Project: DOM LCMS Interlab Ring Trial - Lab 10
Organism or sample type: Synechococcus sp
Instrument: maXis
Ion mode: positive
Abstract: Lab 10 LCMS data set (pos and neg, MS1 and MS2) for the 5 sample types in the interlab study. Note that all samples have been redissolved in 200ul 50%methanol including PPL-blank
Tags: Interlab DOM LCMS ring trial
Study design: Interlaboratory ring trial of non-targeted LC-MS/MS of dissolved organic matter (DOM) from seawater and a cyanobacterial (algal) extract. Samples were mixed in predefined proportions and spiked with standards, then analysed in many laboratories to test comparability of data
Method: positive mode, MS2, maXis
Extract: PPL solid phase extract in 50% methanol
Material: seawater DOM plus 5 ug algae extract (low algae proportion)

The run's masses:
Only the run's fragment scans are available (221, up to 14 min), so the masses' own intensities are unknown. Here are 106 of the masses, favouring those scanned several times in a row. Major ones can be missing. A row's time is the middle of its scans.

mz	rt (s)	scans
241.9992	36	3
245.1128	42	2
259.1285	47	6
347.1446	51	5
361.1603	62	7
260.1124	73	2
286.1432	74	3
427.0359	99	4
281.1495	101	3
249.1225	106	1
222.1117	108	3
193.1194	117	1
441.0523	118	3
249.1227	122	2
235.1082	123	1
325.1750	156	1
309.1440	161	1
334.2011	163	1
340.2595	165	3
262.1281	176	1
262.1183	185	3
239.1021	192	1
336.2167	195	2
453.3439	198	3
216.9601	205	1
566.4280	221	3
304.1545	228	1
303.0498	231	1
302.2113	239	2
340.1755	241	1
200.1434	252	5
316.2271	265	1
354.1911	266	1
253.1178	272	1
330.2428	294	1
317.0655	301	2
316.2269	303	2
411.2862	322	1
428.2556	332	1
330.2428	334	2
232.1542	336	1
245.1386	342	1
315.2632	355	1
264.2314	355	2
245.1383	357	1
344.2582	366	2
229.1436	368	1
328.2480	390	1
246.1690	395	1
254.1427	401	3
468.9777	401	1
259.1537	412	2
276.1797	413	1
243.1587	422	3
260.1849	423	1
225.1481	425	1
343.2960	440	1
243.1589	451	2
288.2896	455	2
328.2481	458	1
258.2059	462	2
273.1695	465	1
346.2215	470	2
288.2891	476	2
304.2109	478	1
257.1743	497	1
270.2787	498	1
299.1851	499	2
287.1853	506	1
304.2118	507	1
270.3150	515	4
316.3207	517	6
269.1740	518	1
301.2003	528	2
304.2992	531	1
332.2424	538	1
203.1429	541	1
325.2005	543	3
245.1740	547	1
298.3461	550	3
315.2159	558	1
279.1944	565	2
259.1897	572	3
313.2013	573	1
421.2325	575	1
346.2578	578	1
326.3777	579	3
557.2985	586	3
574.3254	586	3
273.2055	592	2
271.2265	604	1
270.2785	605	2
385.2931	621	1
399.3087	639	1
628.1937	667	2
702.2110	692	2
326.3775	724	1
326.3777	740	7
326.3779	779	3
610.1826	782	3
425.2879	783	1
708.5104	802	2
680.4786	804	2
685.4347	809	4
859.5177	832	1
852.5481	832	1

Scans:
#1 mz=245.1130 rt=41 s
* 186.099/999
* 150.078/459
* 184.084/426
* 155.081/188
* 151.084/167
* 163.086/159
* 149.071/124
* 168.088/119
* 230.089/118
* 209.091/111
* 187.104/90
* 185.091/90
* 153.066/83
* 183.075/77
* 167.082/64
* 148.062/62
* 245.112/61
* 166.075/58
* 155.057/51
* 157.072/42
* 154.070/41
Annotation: [M+H]+ of C10H16N2O5, probably Palythine, COC1=C(NCC(=O)O)CC(O)(CO)CC1=N. Class: Carboxylic acids and derivatives.
Peaks: 149.071 = C8H9N2O+ | 150.078 = C8H10N2O+• | 153.066 = C7H9N2O2+ (loss of C3H8O3) | 155.081 = C7H11N2O2+ (loss of C3H6O3) | 163.086 = C9H11N2O+ | 168.088 = C8H12N2O2+• | 183.075 = C8H11N2O3+ (loss of C2H6O2) | 184.084 = C8H12N2O3+• | 185.091 = C8H13N2O3+ (piece *NC1=C(OC)C(=N)CC(O)(CO)C1) | 209.091 = C10H13N2O3+ (loss of 2 H2O) | 230.089 = C9H14N2O5+• | 245.112 = precursor
Possible structures for C10H16N2O5 [M+H]+ (probability): 80% Palythine, COC1=C(NCC(=O)O)CC(O)(CO)CC1=N | 20% not listed

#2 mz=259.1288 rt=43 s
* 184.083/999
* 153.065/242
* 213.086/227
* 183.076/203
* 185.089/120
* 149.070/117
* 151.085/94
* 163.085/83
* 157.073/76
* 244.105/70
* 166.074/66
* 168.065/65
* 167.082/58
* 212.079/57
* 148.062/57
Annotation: Ion C11H19N2O5+, likely [M+H]+ of C11H18N2O5; structure open.
Peaks: 149.070 = C8H9N2O+ | 151.085 = C8H11N2O+ | 153.065 = C7H9N2O2+ | 163.085 = C9H11N2O+ | 167.082 = C8H11N2O2+ (loss of C3H8O3) | 168.065 = C8H10NO3+ (loss of C3H9NO2) | 183.076 = C8H11N2O3+ (loss of C3H8O2) | 184.083 = C8H12N2O3+• | 213.086 = C9H13N2O4+ (loss of C2H6O)

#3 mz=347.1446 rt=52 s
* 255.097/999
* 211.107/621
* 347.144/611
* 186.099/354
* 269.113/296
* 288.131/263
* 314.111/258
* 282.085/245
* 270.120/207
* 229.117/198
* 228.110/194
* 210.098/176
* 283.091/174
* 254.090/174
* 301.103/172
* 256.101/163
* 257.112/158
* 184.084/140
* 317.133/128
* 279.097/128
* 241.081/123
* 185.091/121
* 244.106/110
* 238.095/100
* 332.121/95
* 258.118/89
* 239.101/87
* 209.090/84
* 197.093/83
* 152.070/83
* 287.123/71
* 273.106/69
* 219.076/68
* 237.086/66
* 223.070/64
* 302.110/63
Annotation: Ion C14H23N2O8+, likely [M+H]+ of C14H22N2O8; structure open. Class: Carboxylic acids and derivatives.
Peaks: 152.070 = C8H10NO2+ | 184.084 = C8H12N2O3+• | 185.091 = C8H13N2O3+ | 209.090 = C10H13N2O3+ | 210.098 = C10H14N2O3+• | 211.107 = C10H15N2O3+ | 219.076 = C11H11N2O3+ | 228.110 = C10H16N2O4+• | 229.117 = C10H17N2O4+ | 237.086 = C11H13N2O4+ | 238.095 = C11H14N2O4+• | 239.101 = C11H15N2O4+ | 241.081 = C10H13N2O5+ | 244.106 = C10H16N2O5+• | 254.090 = C11H14N2O5+• | 255.097 = C11H15N2O5+ (loss of C3H8O3) | 257.112 = C11H17N2O5+ (loss of C3H6O3) | 258.118 = C8H20NO8+ (loss of C6H3N) | 269.113 = C12H17N2O5+ (loss of C2H6O3) | 270.120 = C12H18N2O5+• | 279.097 = C13H15N2O5+ | 283.091 = C12H15N2O6+ | 287.123 = C12H19N2O6+ (loss of C2H4O2) | 288.131 = C12H20N2O6+• | 301.103 = C12H17N2O7+ (loss of C2H6O) | 314.111 = C13H18N2O7+• | 317.133 = C13H21N2O7+ (loss of CH2O) | 347.144 = precursor

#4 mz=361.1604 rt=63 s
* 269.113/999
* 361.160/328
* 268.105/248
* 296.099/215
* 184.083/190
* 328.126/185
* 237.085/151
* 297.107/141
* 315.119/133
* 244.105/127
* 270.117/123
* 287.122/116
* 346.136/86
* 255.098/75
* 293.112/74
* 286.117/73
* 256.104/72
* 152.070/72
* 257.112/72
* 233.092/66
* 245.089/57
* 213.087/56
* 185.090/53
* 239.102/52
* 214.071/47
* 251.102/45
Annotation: Ion C15H25N2O8+, likely [M+H]+ of C15H24N2O8; structure open. Class: Carboxylic acids and derivatives.
Peaks: 152.070 = C8H10NO2+ | 184.083 = C8H12N2O3+• | 213.087 = C9H13N2O4+ | 214.071 = C9H12NO5+ | 233.092 = C12H13N2O3+ | 239.102 = C11H15N2O4+ | 244.105 = C10H16N2O5+• | 251.102 = C12H15N2O4+ | 255.098 = C11H15N2O5+ | 257.112 = C11H17N2O5+ | 268.105 = C12H16N2O5+• | 269.113 = C12H17N2O5+ (loss of C3H8O3) | 287.122 = C12H19N2O6+ (loss of C3H6O2) | 293.112 = C14H17N2O5+ | 296.099 = C13H16N2O6+• | 297.107 = C13H17N2O6+ | 315.119 = C13H19N2O7+ (loss of C2H6O) | 328.126 = C14H20N2O7+• | 361.160 = precursor

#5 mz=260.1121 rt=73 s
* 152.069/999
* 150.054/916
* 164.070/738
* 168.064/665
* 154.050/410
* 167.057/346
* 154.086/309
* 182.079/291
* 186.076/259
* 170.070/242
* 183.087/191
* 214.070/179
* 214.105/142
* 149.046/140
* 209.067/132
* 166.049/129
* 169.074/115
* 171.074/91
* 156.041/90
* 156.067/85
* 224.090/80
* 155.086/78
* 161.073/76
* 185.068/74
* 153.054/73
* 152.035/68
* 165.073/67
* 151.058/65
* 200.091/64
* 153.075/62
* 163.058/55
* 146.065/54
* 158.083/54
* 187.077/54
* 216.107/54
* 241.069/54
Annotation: Tentatively COC(=O)CNC1=C(OC)C(=O)CC(O)(CO)C1 or a related isomer (C11H17NO6, [M+H]+).
Peaks: 149.046 = C8H7NO2+• | 150.054 = C8H8NO2+ | 152.069 = C8H10NO2+ | 153.054 = C8H9O3+ | 154.050 = C7H8NO3+ | 154.086 = C8H12NO2+ | 164.070 = C9H10NO2+ | 166.049 = C8H8NO3+ | 167.057 = C8H9NO3+• | 168.064 = C8H10NO3+ (loss of C3H8O3) | 169.074 = C8H11NO3+• | 186.076 = C8H12NO4+ (loss of C3H6O2) | 200.091 = C9H14NO4+ (loss of C2H4O2) | 209.067 = C10H11NO4+• | 214.070 = C9H12NO5+ (loss of C2H6O) | 224.090 = C11H14NO4+ (loss of 2 H2O)
Possible structures for C11H17NO6 [M+H]+ (probability): 18% COC(=O)CNC1=C(OC)C(=O)CC(O)(CO)C1 | 82% not listed

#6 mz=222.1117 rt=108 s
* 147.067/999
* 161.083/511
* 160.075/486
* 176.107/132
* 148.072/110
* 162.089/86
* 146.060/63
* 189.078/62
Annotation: Ion C12H16NO3+, likely [M+H]+ of C12H15NO3; structure open.
Peaks: 146.060 = C9H8NO+ (loss of C3H8O2) | 147.067 = C9H9NO+• | 160.075 = C10H10NO+ (loss of C2H6O2) | 161.083 = C10H11NO+• | 176.107 = C11H14NO+ (loss of CH2O2)

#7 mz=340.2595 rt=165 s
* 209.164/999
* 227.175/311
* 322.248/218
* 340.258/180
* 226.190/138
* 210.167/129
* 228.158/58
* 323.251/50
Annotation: [M+H]+ of C18H33N3O3; best candidate, uncertain: O=C1CCCCCNC(=O)CCCCCNC(=O)CCCCCN1.
Peaks: 209.164 = C12H21N2O+ | 226.190 = C12H24N3O+ | 227.175 = C12H23N2O2+ | 228.158 = C12H22NO3+ | 322.248 = C18H32N3O2+ (loss of H2O) | 340.258 = precursor
Possible structures for C18H33N3O3 [M+H]+ (probability): 63% O=C1CCCCCNC(=O)CCCCCNC(=O)CCCCCN1 | 37% not listed

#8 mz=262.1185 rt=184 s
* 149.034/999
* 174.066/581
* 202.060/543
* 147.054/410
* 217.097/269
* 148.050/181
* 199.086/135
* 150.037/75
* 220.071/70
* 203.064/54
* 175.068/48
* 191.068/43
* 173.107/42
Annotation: Imazapyr, C13H15N3O3, [M+H]+, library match (level 2). SMILES CC(C)C1(C)N=C(c2ncccc2C(=O)O)NC1=O.
Peaks: 147.054 = C8H7N2O+ | 148.050 = C7H6N3O+ | 149.034 = C7H5N2O2+ | 173.107 = C11H13N2+ (loss of C2H3NO3) | 174.066 = C9H8N3O+ (loss of C4H8O2) | 199.086 = C12H11N2O+ (loss of CH5NO2) | 202.060 = C10H8N3O2+ (loss of C3H8O) | 217.097 = C12H13N2O2+ (loss of CH3NO) | 220.071 = C10H10N3O3+ (loss of C3H6)

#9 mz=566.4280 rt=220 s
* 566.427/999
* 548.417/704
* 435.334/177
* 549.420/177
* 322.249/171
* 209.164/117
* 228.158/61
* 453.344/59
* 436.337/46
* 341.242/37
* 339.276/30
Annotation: Ion C30H56N5O5+, likely [M+H]+ of C30H55N5O5; structure open.
Peaks: 209.164 = C12H21N2O+ | 228.158 = C12H22NO3+ | 322.249 = C18H32N3O2+ | 341.242 = C18H33N2O4+ | 548.417 = C30H54N5O4+ (loss of H2O) | 566.427 = precursor
Possible structures for C30H55N5O5 [M+H]+ (probability): 45% O=C1CCCCCNC(=O)CCCCCNC(=O)CCCCCNC(=O)CCCCCNC(=O)CCCCCN1 | 55% not listed

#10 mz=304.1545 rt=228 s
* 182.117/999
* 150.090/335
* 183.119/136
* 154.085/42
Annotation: [M+H]+ of C17H21NO4, probably Cocaine, COC(=O)C1C(OC(=O)c2ccccc2)CC2CCC1N2C. Class: Benzene and substituted derivatives.
Peaks: 150.090 = C9H12NO+ | 154.085 = C8H12NO2+ | 182.117 = C10H16NO2+ (piece *C1CC2CCC(C1C(=O)OC)N2C)
Possible structures for C17H21NO4 [M+H]+ (probability): 79% Cocaine, COC(=O)C1C(OC(=O)c2ccccc2)CC2CCC1N2C | 4% COC(=O)C1(OC(=O)c2ccccc2)CC2CCC(C1)N2C | 17% not listed

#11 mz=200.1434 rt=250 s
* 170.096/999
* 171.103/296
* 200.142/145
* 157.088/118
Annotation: Ion C14H18N+, likely [M+H]+ of C14H17N; structure open. Class: Quinolines and derivatives.
Peaks: 157.088 = C11H11N+• | 170.096 = C12H12N+ (loss of C2H6) | 200.142 = precursor

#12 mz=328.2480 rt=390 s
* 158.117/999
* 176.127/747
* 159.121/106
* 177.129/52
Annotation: Likely CC(C)CC1NC(=O)CCCCCCCC(C)OC(=O)CC1O or a close isomer (C18H33NO4, [M+H]+).
Peaks: 158.117 = C8H16NO2+ | 176.127 = C8H18NO3+
Possible structures for C18H33NO4 [M+H]+ (probability): 24% CC(C)CC1NC(=O)CCCCCCCC(C)OC(=O)CC1O | 76% not listed

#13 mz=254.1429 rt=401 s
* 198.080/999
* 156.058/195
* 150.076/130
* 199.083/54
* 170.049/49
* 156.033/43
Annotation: Level 2: Irgarol | C11H19N5S | [M+H]+ | c1(NC(C)(C)C)nc(NC2CC2)nc(SC)n1. Belongs to Organoheterocyclic compounds > Triazines.
Peaks: 150.076 = C6H8N5+ | 156.058 = C6H10N3S+ (loss of C5H10N2) | 170.049 = C5H8N5S+ (loss of C6H12) | 198.080 = C7H12N5S+ (piece *Nc1nc(NC2CC2)nc(SC)n1)

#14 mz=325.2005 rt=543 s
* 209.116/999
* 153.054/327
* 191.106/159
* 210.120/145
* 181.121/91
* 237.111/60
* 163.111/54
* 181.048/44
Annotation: Ion C18H29O5+, likely [M+H]+ of C18H28O5; structure open.
Peaks: 153.054 = C8H9O3+ | 163.111 = C11H15O+ | 181.121 = C11H17O2+ | 191.106 = C12H15O2+ | 209.116 = C12H17O3+ | 237.111 = C13H17O4+ (loss of C5H12O)

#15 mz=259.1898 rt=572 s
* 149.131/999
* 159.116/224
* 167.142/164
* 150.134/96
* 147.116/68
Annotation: Ion C14H27O4+, likely [M+H]+ of C14H26O4; structure open. Class: Fatty Acyls.
Peaks: 147.116 = C11H15+ | 149.131 = C11H17+ | 159.116 = C12H15+ | 167.142 = C11H19O+ (loss of C3H8O3)

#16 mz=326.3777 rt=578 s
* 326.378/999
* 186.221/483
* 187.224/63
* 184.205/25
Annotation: Didecyl-dimethylammonium, CCCCCCCCCC[N+](C)(C)CCCCCCCCCC or a close isomer (C22H48N, [M]+). Class: Organonitrogen compounds.
Peaks: 184.205 = C12H26N+ | 186.221 = C12H28N+ | 326.378 = precursor

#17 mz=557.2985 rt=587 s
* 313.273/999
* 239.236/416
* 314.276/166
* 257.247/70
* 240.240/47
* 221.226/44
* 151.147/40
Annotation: Tentatively the lipid SQMG 16:0 (C25H48O11S, [M+H]+).
Peaks: 151.147 = C11H19+ | 221.226 = C16H29+ | 239.236 = C16H31O+ | 257.247 = C16H33O2+ | 313.273 = C19H37O3+

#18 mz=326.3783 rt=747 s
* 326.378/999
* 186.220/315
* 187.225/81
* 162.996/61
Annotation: Likely Didecyl-dimethylammonium, CCCCCCCCCC[N+](C)(C)CCCCCCCCCC or a close isomer (C22H48N, [M]+). Class: Organonitrogen compounds.
Peaks: 186.220 = C12H28N+ | 326.378 = precursor

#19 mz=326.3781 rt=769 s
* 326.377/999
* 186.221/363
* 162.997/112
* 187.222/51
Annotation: Likely Didecyl-dimethylammonium, CCCCCCCCCC[N+](C)(C)CCCCCCCCCC or a close isomer (C22H48N, [M]+). Class: Organonitrogen compounds.
Peaks: 186.221 = C12H28N+ | 326.377 = precursor

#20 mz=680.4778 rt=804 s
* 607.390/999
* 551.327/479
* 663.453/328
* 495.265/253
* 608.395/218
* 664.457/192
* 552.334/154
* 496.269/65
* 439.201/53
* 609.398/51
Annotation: [M+NH4]+ of C42H63O4P, probably Tris(2,4-di-tert-butylphenyl)phosphate, CC(C)(C)c1ccc(OP(=O)(Oc2ccc(C(C)(C)C)cc2C(C)(C)C)Oc2ccc(C(C)(C)C)cc2C(C)(C)C)c(C(C)(C)C)c1. Class: Organic phosphoric acids and derivatives.
Peaks: 439.201 = C26H32O4P+ | 495.265 = C30H40O4P+ | 551.327 = C34H48O4P+ | 607.390 = C38H56O4P+ (loss of C4H11N) | 663.453 = C42H64O4P+ (loss of NH3) | 664.457 = C42H65O4P+•
Possible structures for C42H63O4P [M+NH4]+ (probability): 80% Tris(2,4-di-tert-butylphenyl)phosphate, CC(C)(C)c1ccc(OP(=O)(Oc2ccc(C(C)(C)C)cc2C(C)(C)C)Oc2ccc(C(C)(C)C)cc2C(C)(C)C)c(C(C)(C)C)c1 | 20% not listed

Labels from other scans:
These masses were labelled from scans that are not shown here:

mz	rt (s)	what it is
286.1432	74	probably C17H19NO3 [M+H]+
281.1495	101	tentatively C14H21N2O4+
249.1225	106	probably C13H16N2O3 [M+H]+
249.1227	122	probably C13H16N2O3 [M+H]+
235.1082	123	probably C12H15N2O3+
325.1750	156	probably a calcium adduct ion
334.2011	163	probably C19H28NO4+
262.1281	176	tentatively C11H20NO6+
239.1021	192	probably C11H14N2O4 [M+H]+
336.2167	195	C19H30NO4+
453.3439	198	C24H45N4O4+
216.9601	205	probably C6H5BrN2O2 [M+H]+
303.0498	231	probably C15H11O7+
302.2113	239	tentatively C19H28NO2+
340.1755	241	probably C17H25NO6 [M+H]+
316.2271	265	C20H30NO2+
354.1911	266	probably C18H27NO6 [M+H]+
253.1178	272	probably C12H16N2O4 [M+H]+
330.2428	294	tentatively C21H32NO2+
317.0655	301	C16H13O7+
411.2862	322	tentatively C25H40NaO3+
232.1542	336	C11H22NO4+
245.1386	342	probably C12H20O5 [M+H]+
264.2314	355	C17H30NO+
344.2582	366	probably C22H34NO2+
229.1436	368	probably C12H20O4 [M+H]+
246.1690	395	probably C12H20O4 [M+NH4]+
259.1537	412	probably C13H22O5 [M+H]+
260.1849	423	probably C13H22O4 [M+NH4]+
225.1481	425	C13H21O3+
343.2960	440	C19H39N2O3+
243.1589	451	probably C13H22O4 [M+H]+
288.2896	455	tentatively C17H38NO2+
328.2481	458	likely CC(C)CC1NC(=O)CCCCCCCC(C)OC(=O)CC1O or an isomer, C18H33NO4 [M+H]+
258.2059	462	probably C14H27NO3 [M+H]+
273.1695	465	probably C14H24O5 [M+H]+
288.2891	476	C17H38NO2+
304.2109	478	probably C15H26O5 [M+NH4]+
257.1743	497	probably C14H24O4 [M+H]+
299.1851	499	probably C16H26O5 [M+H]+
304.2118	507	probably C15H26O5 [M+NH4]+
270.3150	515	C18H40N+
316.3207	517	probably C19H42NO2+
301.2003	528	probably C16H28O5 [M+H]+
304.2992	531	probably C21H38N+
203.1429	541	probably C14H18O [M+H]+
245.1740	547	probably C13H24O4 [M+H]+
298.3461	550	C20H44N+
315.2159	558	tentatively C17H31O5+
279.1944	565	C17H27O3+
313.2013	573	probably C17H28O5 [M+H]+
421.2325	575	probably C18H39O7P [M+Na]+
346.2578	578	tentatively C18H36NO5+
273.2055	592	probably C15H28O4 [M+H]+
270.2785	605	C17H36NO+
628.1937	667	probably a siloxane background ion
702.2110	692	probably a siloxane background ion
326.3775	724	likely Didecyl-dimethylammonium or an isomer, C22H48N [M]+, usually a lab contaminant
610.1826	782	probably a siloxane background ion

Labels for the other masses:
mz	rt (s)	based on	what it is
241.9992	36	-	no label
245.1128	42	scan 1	likely Palythine, C10H16N2O5 [M+H]+
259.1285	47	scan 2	probably C11H18N2O5 [M+H]+
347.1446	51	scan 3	probably C14H22N2O8 [M+H]+
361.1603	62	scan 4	probably C15H24N2O8 [M+H]+
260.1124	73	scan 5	tentatively COC(=O)CNC1=C(OC)C(=O)CC(O)(CO)C1 or an isomer, C11H17NO6 [M+H]+
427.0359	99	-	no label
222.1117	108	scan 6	probably C12H15NO3 [M+H]+
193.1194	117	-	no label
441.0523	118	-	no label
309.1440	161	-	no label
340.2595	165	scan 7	tentatively O=C1CCCCCNC(=O)CCCCCNC(=O)CCCCCN1, C18H33N3O3 [M+H]+, usually a lab contaminant
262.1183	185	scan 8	putatively Imazapyr, C13H15N3O3 [M+H]+
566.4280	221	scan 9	probably C30H55N5O5 [M+H]+
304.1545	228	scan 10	likely Cocaine, C17H21NO4 [M+H]+
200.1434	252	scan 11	probably C14H17N [M+H]+
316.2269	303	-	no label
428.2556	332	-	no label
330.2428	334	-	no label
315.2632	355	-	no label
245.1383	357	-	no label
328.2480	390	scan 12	likely CC(C)CC1NC(=O)CCCCCCCC(C)OC(=O)CC1O or an isomer, C18H33NO4 [M+H]+
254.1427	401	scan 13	putatively Irgarol, C11H19N5S [M+H]+
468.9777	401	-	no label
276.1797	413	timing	probably [M+NH4]+ of the molecule that gives 259.1537 (C13H22O5)
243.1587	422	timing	probably [M+H]+ of the molecule that gives 260.1849 (C13H22O4)
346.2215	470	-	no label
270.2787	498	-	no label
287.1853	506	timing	probably [M+H]+ of the molecule that gives 304.2118 (C15H26O5)
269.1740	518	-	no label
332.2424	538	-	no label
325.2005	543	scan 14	probably C18H28O5 [M+H]+
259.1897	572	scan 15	probably C14H26O4 [M+H]+
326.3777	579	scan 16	Didecyl-dimethylammonium or an isomer, C22H48N [M]+, usually a lab contaminant
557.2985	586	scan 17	tentatively SQMG 16:0, C25H48O11S [M+H]+
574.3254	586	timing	probably [M+NH4]+ of the molecule that gives 557.2985 (tentatively SQMG 16:0)
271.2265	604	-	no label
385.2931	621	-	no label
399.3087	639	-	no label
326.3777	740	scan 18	likely Didecyl-dimethylammonium or an isomer, C22H48N [M]+, usually a lab contaminant
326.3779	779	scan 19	likely Didecyl-dimethylammonium or an isomer, C22H48N [M]+, usually a lab contaminant
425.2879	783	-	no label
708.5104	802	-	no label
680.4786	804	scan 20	likely Tris(2,4-di-tert-butylphenyl)phosphate, C42H63O4P [M+NH4]+, usually a lab contaminant
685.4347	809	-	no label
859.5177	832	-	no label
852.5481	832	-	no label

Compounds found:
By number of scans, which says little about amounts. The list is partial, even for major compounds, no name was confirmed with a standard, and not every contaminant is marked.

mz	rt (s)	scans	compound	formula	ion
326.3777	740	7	likely Didecyl-dimethylammonium or an isomer, usually a lab contaminant	C22H48N	[M]+
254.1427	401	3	putatively Irgarol	C11H19N5S	[M+H]+
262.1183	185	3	putatively Imazapyr	C13H15N3O3	[M+H]+
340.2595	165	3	tentatively O=C1CCCCCNC(=O)CCCCCNC(=O)CCCCCN1, usually a lab contaminant	C18H33N3O3	[M+H]+
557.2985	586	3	tentatively SQMG 16:0	C25H48O11S	[M+H]+
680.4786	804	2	likely Tris(2,4-di-tert-butylphenyl)phosphate, usually a lab contaminant	C42H63O4P	[M+NH4]+
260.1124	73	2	tentatively COC(=O)CNC1=C(OC)C(=O)CC(O)(CO)C1 or an isomer	C11H17NO6	[M+H]+
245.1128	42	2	likely Palythine	C10H16N2O5	[M+H]+
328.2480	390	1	likely CC(C)CC1NC(=O)CCCCCCCC(C)OC(=O)CC1O or an isomer	C18H33NO4	[M+H]+
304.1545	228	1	likely Cocaine	C17H21NO4	[M+H]+